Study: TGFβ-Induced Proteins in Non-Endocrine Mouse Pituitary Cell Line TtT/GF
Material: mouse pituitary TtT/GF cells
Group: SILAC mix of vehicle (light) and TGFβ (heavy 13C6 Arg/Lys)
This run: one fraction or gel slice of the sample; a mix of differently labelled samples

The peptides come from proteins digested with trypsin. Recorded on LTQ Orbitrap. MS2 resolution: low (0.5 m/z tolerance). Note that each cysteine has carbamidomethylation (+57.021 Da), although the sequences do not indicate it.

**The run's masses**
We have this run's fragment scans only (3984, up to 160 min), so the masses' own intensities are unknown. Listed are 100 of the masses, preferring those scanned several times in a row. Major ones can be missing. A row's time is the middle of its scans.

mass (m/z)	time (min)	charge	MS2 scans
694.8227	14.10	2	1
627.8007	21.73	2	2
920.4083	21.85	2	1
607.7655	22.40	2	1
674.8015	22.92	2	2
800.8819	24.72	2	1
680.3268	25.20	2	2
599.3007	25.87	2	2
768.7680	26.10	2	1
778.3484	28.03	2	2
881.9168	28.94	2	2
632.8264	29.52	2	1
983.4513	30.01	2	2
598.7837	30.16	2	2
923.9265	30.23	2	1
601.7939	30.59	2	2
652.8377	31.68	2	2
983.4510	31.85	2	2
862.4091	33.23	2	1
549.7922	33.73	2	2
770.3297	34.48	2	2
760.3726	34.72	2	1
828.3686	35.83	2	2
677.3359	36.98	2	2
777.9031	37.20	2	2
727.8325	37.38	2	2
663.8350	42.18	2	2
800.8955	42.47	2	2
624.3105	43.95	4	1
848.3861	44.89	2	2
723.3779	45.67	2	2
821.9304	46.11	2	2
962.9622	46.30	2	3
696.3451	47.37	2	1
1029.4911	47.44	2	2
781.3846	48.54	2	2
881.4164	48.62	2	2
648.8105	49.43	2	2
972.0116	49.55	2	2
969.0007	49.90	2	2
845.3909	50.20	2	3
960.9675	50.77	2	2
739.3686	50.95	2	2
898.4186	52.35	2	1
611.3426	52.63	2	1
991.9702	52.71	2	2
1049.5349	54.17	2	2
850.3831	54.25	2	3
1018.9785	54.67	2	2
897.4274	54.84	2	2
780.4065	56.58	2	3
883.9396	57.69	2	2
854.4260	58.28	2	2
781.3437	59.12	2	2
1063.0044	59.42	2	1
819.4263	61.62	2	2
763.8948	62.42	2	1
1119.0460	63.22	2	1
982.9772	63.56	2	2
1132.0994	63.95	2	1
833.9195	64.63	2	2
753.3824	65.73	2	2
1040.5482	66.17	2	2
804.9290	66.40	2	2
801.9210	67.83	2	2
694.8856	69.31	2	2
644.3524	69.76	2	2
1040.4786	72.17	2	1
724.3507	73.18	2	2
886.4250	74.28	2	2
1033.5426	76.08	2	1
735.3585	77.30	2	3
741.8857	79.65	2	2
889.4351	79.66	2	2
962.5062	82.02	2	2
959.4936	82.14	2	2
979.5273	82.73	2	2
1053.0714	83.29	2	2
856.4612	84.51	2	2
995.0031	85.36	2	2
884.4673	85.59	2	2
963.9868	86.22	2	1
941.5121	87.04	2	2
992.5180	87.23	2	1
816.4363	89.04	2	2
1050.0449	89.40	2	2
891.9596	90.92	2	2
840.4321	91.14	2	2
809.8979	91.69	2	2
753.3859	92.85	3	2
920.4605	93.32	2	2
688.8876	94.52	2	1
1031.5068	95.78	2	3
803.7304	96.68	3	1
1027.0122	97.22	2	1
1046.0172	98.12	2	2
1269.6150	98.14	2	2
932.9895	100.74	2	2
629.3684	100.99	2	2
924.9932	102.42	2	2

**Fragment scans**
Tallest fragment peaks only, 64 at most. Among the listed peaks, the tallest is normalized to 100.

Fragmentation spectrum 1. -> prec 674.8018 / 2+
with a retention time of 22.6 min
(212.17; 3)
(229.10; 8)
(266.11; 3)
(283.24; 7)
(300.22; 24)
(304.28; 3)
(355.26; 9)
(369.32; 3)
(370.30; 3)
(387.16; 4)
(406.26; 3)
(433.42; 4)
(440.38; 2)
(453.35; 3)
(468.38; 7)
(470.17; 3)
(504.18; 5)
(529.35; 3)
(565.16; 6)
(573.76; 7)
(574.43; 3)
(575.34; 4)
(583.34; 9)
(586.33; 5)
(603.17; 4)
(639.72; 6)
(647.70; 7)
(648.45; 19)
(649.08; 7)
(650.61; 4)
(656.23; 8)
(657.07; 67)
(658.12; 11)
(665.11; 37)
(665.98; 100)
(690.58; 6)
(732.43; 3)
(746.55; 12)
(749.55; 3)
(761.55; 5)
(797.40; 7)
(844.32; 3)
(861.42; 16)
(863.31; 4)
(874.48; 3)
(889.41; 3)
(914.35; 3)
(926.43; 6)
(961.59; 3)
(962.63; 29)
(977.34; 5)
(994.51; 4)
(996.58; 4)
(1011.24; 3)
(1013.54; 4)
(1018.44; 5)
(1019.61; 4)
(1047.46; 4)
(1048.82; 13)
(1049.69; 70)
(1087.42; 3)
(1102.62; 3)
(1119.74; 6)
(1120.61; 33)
ID: NNASTDYDLSDK[Label:13C(6)]
Match confidence: almost certain
Interpreted peaks:
* 355.26 = y3
* 468.38 = y4
* 583.34 = y5
* 746.55 = y6
* 861.42 = y7
* 962.63 = y8
* 1049.69 = y9
* 1120.61 = y10
* 229.10 = b2
* 300.22 = b3
* 387.16 = b4
* 994.51 = b9
* 1102.62 = y10-H2O
* 212.17 = b2-NH3
* 283.24 = b3-NH3
* 369.32 = b4-H2O
* 370.30 = b4-NH3
* 470.17 = b5-H2O
* 586.33 = b6-NH3
* 863.31 = b8-H2O
* 575.34 = a6
* 665.98 = prec-H2O++

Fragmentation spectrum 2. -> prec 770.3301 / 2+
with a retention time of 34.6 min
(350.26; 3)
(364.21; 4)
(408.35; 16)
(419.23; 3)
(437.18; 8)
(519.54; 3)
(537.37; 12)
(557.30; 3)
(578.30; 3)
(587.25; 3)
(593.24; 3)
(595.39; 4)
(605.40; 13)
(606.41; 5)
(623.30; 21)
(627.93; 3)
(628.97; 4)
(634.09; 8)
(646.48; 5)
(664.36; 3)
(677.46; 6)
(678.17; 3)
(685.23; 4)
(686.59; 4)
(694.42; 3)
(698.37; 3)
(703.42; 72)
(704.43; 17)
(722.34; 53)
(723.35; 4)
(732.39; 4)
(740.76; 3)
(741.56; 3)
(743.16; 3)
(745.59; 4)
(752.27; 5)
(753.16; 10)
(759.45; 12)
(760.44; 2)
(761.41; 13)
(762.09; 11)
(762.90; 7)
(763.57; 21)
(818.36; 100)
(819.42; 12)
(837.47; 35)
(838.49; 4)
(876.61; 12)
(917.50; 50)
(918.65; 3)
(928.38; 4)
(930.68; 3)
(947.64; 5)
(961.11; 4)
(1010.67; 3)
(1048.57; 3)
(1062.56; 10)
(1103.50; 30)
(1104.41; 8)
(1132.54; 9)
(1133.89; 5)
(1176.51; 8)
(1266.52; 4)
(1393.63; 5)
ID: SGEYWVDPNQGCK
Match confidence: almost certain
Interpreted peaks:
* 364.21 = y3
* 703.42 = y6
* 818.36 = y7
* 917.50 = y8
* 1103.50 = y9
* 1266.52 = y10
* 634.09 = y10++
* 698.37 = y11++
* 437.18 = b4
* 623.30 = b5
* 722.34 = b6
* 837.47 = b7
* 1048.57 = b9
* 1176.51 = b10
* 1393.63 = b12
* 419.23 = b4-H2O
* 605.40 = b5-H2O
* 595.39 = a5
* 694.42 = a6
* 761.41 = prec-H2O++
* 704.43 = y6 M+1
* 723.35 = b6 M+1
* 819.42 = y7 M+1
* 838.49 = b7 M+1
* 918.65 = y8 M+1
* 1104.41 = y9 M+1

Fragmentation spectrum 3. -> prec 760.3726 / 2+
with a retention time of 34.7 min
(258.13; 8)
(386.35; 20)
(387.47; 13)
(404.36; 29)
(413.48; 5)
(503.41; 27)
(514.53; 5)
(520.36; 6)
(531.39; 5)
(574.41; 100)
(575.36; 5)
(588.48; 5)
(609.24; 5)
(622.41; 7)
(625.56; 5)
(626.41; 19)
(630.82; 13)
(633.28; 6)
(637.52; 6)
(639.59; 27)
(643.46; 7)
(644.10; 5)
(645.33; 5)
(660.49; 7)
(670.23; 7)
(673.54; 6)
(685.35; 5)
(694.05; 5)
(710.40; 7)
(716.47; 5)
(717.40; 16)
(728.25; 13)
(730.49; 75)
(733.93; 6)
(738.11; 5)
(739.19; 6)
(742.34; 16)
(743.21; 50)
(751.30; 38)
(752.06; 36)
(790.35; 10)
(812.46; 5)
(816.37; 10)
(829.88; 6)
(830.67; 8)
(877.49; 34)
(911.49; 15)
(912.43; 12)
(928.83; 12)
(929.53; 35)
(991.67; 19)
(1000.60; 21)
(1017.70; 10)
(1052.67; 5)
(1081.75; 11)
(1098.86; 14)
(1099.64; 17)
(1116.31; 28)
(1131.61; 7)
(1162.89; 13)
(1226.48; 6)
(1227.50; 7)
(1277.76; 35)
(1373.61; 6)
ID: IEDGNNFGVAVQEK
Match confidence: almost certain
Interpreted peaks:
* 404.36 = y3
* 503.41 = y4
* 574.41 = y5
* 673.54 = y6
* 730.49 = y7
* 877.49 = y8
* 991.67 = y9
* 1162.89 = y11
* 1277.76 = y12
* 639.59 = y12++
* 643.46 = b6
* 790.35 = b7
* 1017.70 = b10
* 1373.61 = b13
* 386.35 = y3-H2O
* 626.41 = b6-NH3
* 929.53 = b9-NH3
* 1000.60 = b10-NH3
* 1099.64 = b11-NH3
* 751.30 = prec-H2O++
* 575.36 = y5 M+1

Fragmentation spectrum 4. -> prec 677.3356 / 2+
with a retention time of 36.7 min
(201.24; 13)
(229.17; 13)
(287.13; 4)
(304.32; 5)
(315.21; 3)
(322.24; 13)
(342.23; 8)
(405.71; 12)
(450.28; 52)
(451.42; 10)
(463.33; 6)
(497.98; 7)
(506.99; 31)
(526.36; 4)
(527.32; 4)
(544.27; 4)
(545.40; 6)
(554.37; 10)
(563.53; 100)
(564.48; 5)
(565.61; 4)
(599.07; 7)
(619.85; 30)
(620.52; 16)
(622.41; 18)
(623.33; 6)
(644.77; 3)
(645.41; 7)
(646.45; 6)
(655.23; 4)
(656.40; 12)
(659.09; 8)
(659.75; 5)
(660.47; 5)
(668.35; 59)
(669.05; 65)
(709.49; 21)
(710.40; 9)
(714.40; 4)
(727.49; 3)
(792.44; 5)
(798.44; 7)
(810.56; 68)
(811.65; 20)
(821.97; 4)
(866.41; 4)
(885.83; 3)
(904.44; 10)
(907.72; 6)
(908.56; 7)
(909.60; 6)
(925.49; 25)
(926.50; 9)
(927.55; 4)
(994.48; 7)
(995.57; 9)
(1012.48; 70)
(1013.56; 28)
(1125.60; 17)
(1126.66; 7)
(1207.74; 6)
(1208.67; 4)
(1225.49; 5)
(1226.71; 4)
ID: DIISDTSGDFRK
Match confidence: almost certain
Interpreted peaks:
* 450.28 = y3
* 622.41 = y5
* 709.49 = y6
* 810.56 = y7
* 405.71 = y7++
* 925.49 = y8
* 463.33 = y8++
* 1012.48 = y9
* 506.99 = y9++
* 1125.60 = y10
* 563.53 = y10++
* 619.85 = y11++
* 229.17 = b2
* 342.23 = b3
* 544.27 = b5
* 645.41 = b6
* 904.44 = b9
* 1207.74 = b11
* 792.44 = y7-H2O
* 994.48 = y9-H2O
* 995.57 = y9-NH3
* 554.37 = y10-H2O++
* 526.36 = b5-H2O
* 714.40 = b7-H2O
* 201.24 = a2
* 668.35 = prec-H2O++
* 451.42 = y3 M+1
* 623.33 = y5 M+1
* 710.40 = y6 M+1
* 811.65 = y7 M+1
* 926.50 = y8 M+1
* 1013.56 = y9 M+1
* 1126.66 = y10 M+1
* 1208.67 = b11 M+1

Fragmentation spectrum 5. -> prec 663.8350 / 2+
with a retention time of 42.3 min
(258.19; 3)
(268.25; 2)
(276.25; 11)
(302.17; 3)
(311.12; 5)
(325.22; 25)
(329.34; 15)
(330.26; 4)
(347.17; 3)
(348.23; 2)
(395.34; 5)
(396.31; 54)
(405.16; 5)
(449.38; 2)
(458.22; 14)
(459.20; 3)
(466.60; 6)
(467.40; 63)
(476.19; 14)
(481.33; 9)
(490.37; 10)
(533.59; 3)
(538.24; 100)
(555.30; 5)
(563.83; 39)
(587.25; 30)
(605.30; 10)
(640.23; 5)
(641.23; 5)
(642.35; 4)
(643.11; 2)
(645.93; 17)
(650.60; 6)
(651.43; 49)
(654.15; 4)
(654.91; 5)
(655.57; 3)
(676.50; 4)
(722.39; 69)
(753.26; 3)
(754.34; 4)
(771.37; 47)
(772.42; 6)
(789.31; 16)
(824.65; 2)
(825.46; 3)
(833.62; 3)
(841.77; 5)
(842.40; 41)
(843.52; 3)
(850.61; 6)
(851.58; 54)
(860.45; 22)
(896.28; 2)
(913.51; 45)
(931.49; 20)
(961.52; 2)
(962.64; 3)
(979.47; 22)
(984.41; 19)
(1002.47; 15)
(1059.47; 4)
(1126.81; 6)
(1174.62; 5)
ID: EAFQEALAAAGDK[Label:13C(6)]
Match confidence: almost certain
Interpreted peaks:
* 268.25 = y2
* 325.22 = y3
* 396.31 = y4
* 467.40 = y5
* 538.24 = y6
* 651.43 = y7
* 722.39 = y8
* 851.58 = y9
* 979.47 = y10
* 490.37 = y10++
* 1126.81 = y11
* 563.83 = y11++
* 476.19 = b4
* 605.30 = b5
* 676.50 = b6
* 789.31 = b7
* 860.45 = b8
* 931.49 = b9
* 1002.47 = b10
* 1059.47 = b11
* 1174.62 = b12
* 449.38 = y5-H2O
* 833.62 = y9-H2O
* 961.52 = y10-H2O
* 962.64 = y10-NH3
* 481.33 = y10-H2O++
* 458.22 = b4-H2O
* 587.25 = b5-H2O
* 771.37 = b7-H2O
* 842.40 = b8-H2O
* 913.51 = b9-H2O
* 984.41 = b10-H2O
* 654.91 = prec-H2O++

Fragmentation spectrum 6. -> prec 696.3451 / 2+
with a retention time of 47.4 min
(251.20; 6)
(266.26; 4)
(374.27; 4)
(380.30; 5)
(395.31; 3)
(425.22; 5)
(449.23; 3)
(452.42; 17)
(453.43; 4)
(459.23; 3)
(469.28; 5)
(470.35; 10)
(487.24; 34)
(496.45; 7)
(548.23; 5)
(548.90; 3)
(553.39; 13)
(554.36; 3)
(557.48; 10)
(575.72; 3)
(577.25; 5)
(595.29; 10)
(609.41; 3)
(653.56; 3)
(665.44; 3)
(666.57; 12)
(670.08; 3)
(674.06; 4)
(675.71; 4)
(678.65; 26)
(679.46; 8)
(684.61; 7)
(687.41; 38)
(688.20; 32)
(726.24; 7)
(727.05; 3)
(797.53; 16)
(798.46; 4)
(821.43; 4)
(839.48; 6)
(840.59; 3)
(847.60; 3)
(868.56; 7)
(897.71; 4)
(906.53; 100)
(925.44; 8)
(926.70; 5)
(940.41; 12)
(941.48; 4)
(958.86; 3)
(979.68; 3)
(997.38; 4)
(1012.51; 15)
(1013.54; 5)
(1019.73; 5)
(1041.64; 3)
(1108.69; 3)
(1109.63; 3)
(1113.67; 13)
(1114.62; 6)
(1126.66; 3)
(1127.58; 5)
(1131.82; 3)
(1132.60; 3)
ID: DYTSGAMLTGELK[Label:13C(6)]
Match confidence: almost certain
Interpreted peaks:
* 266.26 = y2
* 395.31 = y3
* 452.42 = y4
* 553.39 = y5
* 666.57 = y6
* 797.53 = y7
* 868.56 = y8
* 925.44 = y9
* 1012.51 = y10
* 1113.67 = y11
* 557.48 = y11++
* 380.30 = b3
* 595.29 = b6
* 726.24 = b7
* 839.48 = b8
* 940.41 = b9
* 997.38 = b10
* 1126.66 = b11
* 449.23 = b4-H2O
* 577.25 = b6-H2O
* 821.43 = b8-H2O
* 251.20 = a2
* 687.41 = prec-H2O++
* 453.43 = y4 M+1
* 554.36 = y5 M+1
* 727.05 = b7 M+1
* 798.46 = y7 M+1
* 840.59 = b8 M+1
* 941.48 = b9 M+1
* 1013.54 = y10 M+1
* 1114.62 = y11 M+1

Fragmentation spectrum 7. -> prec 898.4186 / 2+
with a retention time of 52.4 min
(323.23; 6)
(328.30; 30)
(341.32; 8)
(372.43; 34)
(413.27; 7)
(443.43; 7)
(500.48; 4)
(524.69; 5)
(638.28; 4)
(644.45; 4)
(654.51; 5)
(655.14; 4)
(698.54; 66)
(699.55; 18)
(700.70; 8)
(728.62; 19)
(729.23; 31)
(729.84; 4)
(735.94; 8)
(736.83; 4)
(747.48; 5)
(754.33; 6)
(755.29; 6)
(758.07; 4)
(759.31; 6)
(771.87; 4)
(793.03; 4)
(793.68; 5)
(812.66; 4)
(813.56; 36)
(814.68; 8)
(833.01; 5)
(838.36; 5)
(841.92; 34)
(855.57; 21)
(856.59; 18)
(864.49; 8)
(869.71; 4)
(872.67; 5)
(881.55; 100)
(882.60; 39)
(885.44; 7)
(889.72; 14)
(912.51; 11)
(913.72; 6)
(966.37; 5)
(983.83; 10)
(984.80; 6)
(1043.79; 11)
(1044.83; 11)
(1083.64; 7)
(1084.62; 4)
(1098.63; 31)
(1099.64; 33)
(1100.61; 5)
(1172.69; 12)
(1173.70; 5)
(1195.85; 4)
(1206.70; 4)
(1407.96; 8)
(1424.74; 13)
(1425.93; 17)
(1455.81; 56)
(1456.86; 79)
ID: NPEPWEMVDPTQPQK
Match confidence: almost certain
Interpreted peaks:
* 372.43 = y3
* 500.48 = y4
* 698.54 = y6
* 813.56 = y7
* 912.51 = y8
* 1043.79 = y9
* 1172.69 = y10
* 1455.81 = y12
* 728.62 = y12++
* 793.03 = y13++
* 341.32 = b3
* 1098.63 = b9
* 1424.74 = b12
* 323.23 = b3-H2O
* 889.72 = prec-H2O++
* 699.55 = y6 M+1
* 814.68 = y7 M+1
* 1173.70 = y10 M+1

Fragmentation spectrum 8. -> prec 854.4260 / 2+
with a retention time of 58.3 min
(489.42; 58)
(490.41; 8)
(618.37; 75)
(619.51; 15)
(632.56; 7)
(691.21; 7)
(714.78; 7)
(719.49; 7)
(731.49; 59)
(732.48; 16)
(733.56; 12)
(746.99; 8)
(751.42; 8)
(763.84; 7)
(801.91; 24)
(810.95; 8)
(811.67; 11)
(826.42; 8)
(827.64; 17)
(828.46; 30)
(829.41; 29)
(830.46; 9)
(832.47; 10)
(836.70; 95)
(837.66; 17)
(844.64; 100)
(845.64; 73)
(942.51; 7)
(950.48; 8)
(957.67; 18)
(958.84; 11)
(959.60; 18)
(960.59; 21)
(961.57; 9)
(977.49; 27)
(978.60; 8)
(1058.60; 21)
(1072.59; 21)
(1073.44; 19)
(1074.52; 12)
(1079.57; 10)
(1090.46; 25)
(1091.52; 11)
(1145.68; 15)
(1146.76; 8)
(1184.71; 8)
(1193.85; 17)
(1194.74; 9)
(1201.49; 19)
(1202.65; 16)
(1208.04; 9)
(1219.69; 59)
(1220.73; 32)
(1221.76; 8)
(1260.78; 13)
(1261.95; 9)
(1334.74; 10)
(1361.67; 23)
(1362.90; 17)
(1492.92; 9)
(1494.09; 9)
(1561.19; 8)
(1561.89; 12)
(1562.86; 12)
ID: NTMTDSTILLEDVQK
Match confidence: almost certain
Interpreted peaks:
* 489.42 = y4
* 618.37 = y5
* 731.49 = y6
* 844.64 = y7
* 957.67 = y8
* 1058.60 = y9
* 1145.68 = y10
* 1260.78 = y11
* 1361.67 = y12
* 1492.92 = y13
* 746.99 = y13++
* 751.42 = b7
* 977.49 = b9
* 1090.46 = b10
* 1219.69 = b11
* 1334.74 = b12
* 1561.89 = b14
* 826.42 = y7-H2O
* 959.60 = b9-H2O
* 960.59 = b9-NH3
* 1072.59 = b10-H2O
* 490.41 = y4 M+1
* 619.51 = y5 M+1
* 732.48 = y6 M+1
* 958.84 = y8 M+1
* 961.57 = b9-NH3 M+1
* 978.60 = b9 M+1
* 1091.52 = b10 M+1
* 1146.76 = y10 M+1
* 1220.73 = b11 M+1
* 1261.95 = y11 M+1
* 1494.09 = y13 M+1
* 1562.86 = b14 M+1

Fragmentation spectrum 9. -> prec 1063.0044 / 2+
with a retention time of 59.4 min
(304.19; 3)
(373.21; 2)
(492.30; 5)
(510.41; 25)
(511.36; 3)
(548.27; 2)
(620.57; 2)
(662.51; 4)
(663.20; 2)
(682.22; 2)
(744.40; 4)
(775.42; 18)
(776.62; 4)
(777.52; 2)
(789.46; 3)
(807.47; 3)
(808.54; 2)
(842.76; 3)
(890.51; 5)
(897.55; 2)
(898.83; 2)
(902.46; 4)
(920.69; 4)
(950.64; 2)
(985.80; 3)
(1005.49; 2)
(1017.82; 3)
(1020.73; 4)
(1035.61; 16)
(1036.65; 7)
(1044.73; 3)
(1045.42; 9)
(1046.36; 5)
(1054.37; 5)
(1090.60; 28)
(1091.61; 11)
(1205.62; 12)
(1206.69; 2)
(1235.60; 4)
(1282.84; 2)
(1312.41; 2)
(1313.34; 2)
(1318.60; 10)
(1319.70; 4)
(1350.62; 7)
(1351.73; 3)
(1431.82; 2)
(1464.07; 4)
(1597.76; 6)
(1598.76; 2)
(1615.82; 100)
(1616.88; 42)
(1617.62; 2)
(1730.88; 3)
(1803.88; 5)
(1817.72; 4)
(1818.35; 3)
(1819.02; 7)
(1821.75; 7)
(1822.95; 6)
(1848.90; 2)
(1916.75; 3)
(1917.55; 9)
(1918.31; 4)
ID: HAVSDPSILDSLDLNEDER
Match confidence: almost certain
Interpreted peaks:
* 304.19 = y2
* 548.27 = y4
* 662.51 = y5
* 775.42 = y6
* 890.51 = y7
* 1090.60 = y9
* 1205.62 = y10
* 1318.60 = y11
* 1615.82 = y14
* 1730.88 = y15
* 1817.72 = y16
* 510.41 = b5
* 807.47 = b8
* 920.69 = b9
* 1035.61 = b10
* 1235.60 = b12
* 1350.62 = b13
* 1821.75 = b17
* 1597.76 = y14-H2O
* 492.30 = b5-H2O
* 789.46 = b8-H2O
* 902.46 = b9-H2O
* 1803.88 = b17-H2O
* 511.36 = b5 M+1
* 776.62 = y6 M+1
* 808.54 = b8 M+1
* 1036.65 = b10 M+1
* 1091.61 = y9 M+1
* 1206.69 = y10 M+1
* 1319.70 = y11 M+1
* 1351.73 = b13 M+1
* 1616.88 = y14 M+1
* 1822.95 = b17 M+1

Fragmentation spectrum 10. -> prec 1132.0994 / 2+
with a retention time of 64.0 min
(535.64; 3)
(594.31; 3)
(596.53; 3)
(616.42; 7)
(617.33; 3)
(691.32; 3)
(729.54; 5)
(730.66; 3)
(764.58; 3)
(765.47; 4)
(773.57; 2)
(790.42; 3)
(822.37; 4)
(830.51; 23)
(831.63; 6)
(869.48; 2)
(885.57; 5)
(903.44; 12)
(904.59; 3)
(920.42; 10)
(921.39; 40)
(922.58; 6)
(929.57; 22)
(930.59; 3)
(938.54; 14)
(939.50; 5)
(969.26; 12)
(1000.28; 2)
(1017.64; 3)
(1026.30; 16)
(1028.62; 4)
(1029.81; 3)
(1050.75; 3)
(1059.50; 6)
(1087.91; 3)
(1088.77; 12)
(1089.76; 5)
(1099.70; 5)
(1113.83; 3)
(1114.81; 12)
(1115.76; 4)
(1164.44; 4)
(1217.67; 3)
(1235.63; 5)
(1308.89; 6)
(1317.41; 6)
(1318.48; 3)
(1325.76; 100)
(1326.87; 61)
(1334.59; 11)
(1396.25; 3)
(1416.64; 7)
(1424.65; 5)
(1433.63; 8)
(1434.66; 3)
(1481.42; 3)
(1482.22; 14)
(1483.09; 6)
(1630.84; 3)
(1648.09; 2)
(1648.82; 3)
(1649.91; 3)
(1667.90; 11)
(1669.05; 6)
ID: VLNGPDGEGVPEAVVTLNNQIK
Match confidence: almost certain
Interpreted peaks:
* 616.42 = y5
* 729.54 = y6
* 830.51 = y7
* 929.57 = y8
* 1028.62 = y9
* 1099.70 = y10
* 1325.76 = y12
* 1667.90 = y16
* 969.26 = y19++
* 1026.30 = y20++
* 938.54 = b10
* 1164.44 = b12
* 1235.63 = b13
* 1334.59 = b14
* 1433.63 = b15
* 765.47 = b8-NH3
* 822.37 = b9-NH3
* 920.42 = b10-H2O
* 921.39 = b10-NH3
* 1217.67 = b13-H2O
* 1416.64 = b15-NH3
* 1630.84 = b17-NH3
* 617.33 = y5 M+1
* 730.66 = y6 M+1
* 831.63 = y7 M+1
* 922.58 = b10-NH3 M+1
* 930.59 = y8 M+1
* 939.50 = b10 M+1
* 1029.81 = y9 M+1
* 1326.87 = y12 M+1
* 1434.66 = b15 M+1
* 1669.05 = y16 M+1

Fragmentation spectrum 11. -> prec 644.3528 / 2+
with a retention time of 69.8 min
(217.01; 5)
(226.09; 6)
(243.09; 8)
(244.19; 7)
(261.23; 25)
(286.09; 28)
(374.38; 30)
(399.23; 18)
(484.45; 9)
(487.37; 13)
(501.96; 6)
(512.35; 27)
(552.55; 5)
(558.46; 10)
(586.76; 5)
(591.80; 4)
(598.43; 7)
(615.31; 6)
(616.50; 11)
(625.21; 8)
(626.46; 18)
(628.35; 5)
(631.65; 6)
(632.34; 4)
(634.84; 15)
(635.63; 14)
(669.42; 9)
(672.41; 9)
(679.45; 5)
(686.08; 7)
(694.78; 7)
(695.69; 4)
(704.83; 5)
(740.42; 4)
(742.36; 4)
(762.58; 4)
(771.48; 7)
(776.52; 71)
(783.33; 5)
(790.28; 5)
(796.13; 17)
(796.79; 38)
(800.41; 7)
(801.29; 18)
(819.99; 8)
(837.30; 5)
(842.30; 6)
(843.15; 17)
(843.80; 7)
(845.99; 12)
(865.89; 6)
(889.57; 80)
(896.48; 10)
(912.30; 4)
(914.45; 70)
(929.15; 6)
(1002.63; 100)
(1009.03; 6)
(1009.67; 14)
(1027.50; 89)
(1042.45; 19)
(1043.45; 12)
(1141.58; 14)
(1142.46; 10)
ID: DGIILCELINK
Match confidence: almost certain
Interpreted peaks:
* 261.23 = y2
* 374.38 = y3
* 487.37 = y4
* 616.50 = y5
* 776.52 = y6
* 889.57 = y7
* 1002.63 = y8
* 501.96 = y8++
* 558.46 = y9++
* 286.09 = b3
* 399.23 = b4
* 512.35 = b5
* 672.41 = b6
* 801.29 = b7
* 914.45 = b8
* 1027.50 = b9
* 1141.58 = b10
* 243.09 = y2-H2O
* 598.43 = y5-H2O
* 783.33 = b7-H2O
* 896.48 = b8-H2O
* 1009.67 = b9-H2O
* 484.45 = a5
* 1142.46 = b10 M+1

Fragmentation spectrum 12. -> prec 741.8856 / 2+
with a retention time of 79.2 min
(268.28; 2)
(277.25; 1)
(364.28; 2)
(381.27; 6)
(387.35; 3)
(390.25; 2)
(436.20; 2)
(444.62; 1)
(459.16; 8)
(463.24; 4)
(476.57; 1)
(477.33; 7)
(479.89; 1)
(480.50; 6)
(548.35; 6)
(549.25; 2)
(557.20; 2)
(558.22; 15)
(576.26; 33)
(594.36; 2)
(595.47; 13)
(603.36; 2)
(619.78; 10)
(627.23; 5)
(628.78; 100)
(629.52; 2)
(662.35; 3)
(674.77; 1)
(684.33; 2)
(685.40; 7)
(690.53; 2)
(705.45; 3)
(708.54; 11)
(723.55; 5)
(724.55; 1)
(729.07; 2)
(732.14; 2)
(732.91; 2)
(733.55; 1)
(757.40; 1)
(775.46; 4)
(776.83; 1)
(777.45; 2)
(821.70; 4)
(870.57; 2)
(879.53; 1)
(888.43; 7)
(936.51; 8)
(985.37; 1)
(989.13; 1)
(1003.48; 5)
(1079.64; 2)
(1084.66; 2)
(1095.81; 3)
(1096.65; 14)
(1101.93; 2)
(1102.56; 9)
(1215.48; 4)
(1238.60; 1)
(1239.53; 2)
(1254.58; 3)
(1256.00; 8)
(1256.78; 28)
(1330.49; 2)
ID: LICCDILDVLDK[Label:13C(6)]
Match confidence: almost certain
Interpreted peaks:
* 268.28 = y2
* 381.27 = y3
* 480.50 = y4
* 595.47 = y5
* 708.54 = y6
* 821.70 = y7
* 936.51 = y8
* 1096.65 = y9
* 1256.78 = y10
* 628.78 = y10++
* 685.40 = y11++
* 387.35 = b3
* 662.35 = b5
* 775.46 = b6
* 888.43 = b7
* 1003.48 = b8
* 1102.56 = b9
* 463.24 = y4-NH3
* 1239.53 = y10-NH3
* 619.78 = y10-H2O++
* 1084.66 = b9-H2O

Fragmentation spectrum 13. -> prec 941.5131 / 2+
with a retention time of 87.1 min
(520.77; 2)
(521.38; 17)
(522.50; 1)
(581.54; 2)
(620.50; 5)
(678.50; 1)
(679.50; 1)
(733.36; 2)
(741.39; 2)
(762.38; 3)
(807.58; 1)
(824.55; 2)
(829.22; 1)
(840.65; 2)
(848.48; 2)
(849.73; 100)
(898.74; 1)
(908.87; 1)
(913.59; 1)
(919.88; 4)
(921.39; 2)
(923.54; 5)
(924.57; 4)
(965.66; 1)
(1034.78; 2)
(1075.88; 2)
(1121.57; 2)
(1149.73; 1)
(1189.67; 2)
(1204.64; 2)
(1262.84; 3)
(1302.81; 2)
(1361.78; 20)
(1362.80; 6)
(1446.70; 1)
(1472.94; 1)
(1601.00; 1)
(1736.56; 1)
ID: ALPPLWENLDLVPAGDR[Label:13C(6)]
Match confidence: almost certain
Interpreted peaks:
* 521.38 = y5
* 620.50 = y6
* 849.73 = y15++
* 1034.78 = b9
* 1262.84 = b11
* 1361.78 = b12
* 1121.57 = a10
* 522.50 = y5 M+1
* 1362.80 = b12 M+1

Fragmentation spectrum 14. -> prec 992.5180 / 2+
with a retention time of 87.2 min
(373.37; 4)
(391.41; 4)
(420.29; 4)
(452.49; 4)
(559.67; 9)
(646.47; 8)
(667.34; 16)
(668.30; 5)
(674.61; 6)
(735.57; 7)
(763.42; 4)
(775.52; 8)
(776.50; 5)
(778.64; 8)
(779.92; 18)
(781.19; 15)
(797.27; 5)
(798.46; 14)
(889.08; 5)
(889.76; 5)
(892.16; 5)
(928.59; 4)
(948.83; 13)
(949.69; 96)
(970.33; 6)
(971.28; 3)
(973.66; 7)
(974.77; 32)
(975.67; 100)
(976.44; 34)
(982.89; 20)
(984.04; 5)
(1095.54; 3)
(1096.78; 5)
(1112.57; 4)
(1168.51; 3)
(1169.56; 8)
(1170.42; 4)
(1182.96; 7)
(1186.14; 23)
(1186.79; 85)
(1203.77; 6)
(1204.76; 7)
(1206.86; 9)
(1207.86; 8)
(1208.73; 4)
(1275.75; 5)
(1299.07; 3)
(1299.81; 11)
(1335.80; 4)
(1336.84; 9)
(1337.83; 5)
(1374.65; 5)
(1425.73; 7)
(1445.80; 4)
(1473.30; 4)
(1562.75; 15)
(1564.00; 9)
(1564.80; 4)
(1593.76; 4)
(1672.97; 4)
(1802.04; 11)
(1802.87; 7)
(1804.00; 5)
ID: EFFNFLPLSSQDPAPIR[Label:13C(6)]
Match confidence: almost certain
Interpreted peaks:
* 391.41 = y3
* 559.67 = y5
* 674.61 = y6
* 1186.79 = y11
* 1299.81 = y12
* 781.19 = y14++
* 798.46 = b6
* 1095.54 = b9
* 1425.73 = b12
* 1593.76 = b14
* 373.37 = y3-H2O
* 1169.56 = y11-NH3
* 667.34 = b5-H2O
* 1672.97 = b15-H2O
* 1170.42 = y11-NH3 M+1

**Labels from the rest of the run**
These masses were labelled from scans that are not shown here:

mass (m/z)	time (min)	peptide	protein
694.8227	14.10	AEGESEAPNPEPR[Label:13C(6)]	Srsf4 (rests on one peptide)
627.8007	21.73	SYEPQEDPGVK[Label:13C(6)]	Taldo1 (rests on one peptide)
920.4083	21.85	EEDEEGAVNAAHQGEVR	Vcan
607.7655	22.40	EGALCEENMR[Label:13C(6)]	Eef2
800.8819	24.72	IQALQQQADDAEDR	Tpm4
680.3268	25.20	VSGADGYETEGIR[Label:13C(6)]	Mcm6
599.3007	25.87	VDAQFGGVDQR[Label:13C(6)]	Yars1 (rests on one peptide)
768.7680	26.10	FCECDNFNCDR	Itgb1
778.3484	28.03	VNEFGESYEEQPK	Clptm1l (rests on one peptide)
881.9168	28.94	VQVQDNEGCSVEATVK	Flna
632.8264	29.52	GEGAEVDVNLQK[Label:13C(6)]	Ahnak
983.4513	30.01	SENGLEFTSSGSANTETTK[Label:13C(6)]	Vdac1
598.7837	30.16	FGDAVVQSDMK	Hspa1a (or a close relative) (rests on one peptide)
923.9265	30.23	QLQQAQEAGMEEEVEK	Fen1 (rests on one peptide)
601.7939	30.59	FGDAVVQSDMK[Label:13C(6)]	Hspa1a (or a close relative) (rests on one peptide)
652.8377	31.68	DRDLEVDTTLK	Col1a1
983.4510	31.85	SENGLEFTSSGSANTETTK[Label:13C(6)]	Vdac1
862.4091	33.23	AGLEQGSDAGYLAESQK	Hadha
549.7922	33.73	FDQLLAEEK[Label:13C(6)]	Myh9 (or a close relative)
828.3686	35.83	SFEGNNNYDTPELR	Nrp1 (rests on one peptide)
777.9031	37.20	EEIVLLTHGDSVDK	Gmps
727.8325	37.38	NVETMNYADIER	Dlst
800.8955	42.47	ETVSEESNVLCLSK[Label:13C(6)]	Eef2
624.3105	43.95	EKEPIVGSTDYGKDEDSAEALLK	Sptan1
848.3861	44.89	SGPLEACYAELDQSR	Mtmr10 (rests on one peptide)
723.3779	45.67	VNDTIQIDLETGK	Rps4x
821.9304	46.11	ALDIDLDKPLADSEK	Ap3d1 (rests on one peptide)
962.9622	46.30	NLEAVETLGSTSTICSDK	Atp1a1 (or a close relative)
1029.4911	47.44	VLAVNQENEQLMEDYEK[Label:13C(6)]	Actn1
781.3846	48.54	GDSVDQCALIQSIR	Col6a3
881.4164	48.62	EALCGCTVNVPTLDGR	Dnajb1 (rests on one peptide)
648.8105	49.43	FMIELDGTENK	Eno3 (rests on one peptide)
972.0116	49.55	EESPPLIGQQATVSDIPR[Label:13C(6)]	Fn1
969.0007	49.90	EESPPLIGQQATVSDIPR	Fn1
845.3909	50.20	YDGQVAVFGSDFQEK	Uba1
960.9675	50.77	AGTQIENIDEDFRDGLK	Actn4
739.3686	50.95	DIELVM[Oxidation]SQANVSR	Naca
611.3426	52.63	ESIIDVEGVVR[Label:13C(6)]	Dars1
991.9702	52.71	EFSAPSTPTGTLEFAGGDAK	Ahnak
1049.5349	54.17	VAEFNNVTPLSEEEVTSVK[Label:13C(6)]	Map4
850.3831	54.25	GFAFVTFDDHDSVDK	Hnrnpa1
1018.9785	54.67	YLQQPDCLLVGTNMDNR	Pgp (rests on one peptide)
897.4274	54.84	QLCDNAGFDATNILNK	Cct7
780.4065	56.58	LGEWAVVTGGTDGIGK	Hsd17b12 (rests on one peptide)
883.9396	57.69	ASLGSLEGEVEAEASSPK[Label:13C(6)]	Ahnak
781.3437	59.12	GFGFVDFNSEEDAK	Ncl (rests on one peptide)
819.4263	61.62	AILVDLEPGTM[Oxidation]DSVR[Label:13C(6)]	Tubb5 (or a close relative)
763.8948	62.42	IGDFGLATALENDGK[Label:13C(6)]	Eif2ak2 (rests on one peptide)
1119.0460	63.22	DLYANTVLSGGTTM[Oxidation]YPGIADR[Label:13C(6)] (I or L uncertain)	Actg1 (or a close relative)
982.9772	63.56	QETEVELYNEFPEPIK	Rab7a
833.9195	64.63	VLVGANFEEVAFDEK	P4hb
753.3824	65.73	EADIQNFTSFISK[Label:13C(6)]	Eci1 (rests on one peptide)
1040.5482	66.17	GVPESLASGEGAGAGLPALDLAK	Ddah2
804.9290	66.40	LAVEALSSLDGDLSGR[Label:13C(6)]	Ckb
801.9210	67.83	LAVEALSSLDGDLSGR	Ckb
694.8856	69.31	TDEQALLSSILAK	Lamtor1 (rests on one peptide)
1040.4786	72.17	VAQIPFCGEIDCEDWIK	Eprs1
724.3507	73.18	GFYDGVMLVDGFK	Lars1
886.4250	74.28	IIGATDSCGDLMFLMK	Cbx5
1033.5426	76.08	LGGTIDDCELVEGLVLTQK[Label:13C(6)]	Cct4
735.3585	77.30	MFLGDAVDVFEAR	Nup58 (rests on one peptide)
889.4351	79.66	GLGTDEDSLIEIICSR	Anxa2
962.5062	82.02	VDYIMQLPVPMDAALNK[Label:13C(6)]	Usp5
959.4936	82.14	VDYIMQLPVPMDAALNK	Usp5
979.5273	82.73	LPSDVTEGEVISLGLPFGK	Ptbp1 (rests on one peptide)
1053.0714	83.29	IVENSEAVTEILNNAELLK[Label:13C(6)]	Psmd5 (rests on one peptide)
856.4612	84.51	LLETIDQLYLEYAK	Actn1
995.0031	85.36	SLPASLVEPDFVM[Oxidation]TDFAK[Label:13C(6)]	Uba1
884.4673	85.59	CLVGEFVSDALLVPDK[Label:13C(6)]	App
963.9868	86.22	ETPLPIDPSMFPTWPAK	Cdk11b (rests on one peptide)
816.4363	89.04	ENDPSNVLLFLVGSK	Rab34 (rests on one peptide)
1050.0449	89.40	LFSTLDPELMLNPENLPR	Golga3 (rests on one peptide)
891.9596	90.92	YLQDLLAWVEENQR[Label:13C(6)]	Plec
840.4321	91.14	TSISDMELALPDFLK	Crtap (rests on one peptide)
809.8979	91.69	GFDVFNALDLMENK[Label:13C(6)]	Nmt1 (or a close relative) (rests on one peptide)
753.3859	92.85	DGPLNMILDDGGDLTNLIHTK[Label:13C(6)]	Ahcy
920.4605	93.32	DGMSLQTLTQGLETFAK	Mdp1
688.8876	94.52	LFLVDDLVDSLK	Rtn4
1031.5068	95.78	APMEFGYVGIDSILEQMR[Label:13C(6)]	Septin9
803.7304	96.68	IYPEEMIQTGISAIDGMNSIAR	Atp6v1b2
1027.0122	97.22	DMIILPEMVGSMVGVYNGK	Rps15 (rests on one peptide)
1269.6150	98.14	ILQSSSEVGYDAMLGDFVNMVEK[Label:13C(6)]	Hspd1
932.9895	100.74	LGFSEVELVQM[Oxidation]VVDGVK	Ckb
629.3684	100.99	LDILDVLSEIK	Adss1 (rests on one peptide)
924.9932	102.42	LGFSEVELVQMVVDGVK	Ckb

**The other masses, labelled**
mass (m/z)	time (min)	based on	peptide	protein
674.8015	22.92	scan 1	NNASTDYDLSDK[Label:13C(6)]	Rpl3
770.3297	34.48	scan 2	SGEYWVDPNQGCK	Col3a1
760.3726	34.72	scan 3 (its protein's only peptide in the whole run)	IEDGNNFGVAVQEK	Psme1 (rests on one peptide)
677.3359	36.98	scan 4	DIISDTSGDFRK	Anxa2
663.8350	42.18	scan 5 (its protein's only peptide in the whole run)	EAFQEALAAAGDK[Label:13C(6)]	Txn (rests on one peptide)
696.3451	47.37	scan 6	DYTSGAMLTGELK[Label:13C(6)]	Wars1
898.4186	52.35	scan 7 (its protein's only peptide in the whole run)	NPEPWEMVDPTQPQK	Nmes1 (rests on one peptide)
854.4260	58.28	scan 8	NTMTDSTILLEDVQK	Myo5a
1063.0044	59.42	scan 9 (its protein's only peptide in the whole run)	HAVSDPSILDSLDLNEDER	Eif2s1 (rests on one peptide)
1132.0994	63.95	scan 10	VLNGPDGEGVPEAVVTLNNQIK	Nomo1
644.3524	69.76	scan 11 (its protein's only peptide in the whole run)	DGIILCELINK	Cnn3 (rests on one peptide)
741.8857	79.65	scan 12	LICCDILDVLDK[Label:13C(6)]	Ywhae
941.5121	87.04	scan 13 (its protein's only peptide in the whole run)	ALPPLWENLDLVPAGDR[Label:13C(6)]	Ca5b (rests on one peptide)
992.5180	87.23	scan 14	EFFNFLPLSSQDPAPIR[Label:13C(6)]	Pccb
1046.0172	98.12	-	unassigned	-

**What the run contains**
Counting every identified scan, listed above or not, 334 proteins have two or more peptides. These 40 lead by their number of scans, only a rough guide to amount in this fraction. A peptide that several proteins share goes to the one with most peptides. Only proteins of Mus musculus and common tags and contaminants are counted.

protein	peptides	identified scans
Actin, cytoplasmic 2 (Actg1, P63260) (or a close relative)	4	272
AHNAK nucleoprotein (Ahnak, E9Q616)	37	60
Myosin-9 (Myh9, Q8VDD5)	20	53
Pyruvate kinase PKM (Pkm, P52480)	7	53
Plectin (Plec, Q9QXS1)	24	47
Vimentin (Vim, P20152)	6	46
Filamin-A (Flna, Q8BTM8)	12	34
Alpha-actinin-1 (Actn1, Q7TPR4)	10	27
Endoplasmin (Hsp90b1, P08113)	4	27
Fibronectin (Fn1, P11276)	6	23
Protein disulfide-isomerase (P4hb, P09103)	3	23
60 kDa heat shock protein, mitochondrial (Hspd1, P63038)	7	22
Tropomyosin alpha-1 chain (Tpm1, P58771)	7	22
Heat shock protein HSP 90-beta (Hsp90ab1, P11499)	7	21
Alpha-enolase (Eno1, P17182)	3	21
Spectrin beta chain, non-erythrocytic 1 (Sptbn1, Q62261)	13	20
Nestin (Nes, Q6P5H2)	11	20
Talin-1 (Tln1, P26039)	10	18
Calnexin (Canx, P35564)	7	17
Clathrin heavy chain 1 (Cltc, Q68FD5)	9	16
Elongation factor 2 (Eef2, P58252)	7	16
Heat shock cognate 71 kDa protein (Hspa8, P63017)	4	16
Actin, alpha cardiac muscle 1 (Actc1, P68033) (or a close relative)	2	16
Fibrillin-1 (Fbn1, Q61554)	10	15
Utrophin (Utrn, E9Q6R7)	10	15
Cytoplasmic dynein 1 heavy chain 1 (Dync1h1, Q9JHU4)	8	15
Filamin-B (Flnb, Q80X90)	7	15
Creatine kinase B-type (Ckb, Q04447)	3	14
Spectrin alpha chain, non-erythrocytic 1 (Sptan1, P16546)	10	13
Prolow-density lipoprotein receptor-related protein 1 (Lrp1, Q91ZX7)	8	13
Vinculin (Vcl, Q64727)	7	13
Alpha-actinin-4 (Actn4, P57780)	6	13
Prelamin-A/C (Lmna, P48678)	5	13
Annexin A1 (Anxa1, P10107)	4	13
Heterogeneous nuclear ribonucleoprotein A1 (Hnrnpa1, P49312)	3	13
Importin-5 (Ipo5, Q8BKC5)	5	12
Sodium/potassium-transporting ATPase subunit alpha-1 (Atp1a1, Q8VDN2)	5	12
Fatty acid synthase (Fasn, P19096)	8	11
Collagen alpha-3(VI) chain (Col6a3, E9PWQ3)	7	11
Annexin A6 (Anxa6, P14824)	5	11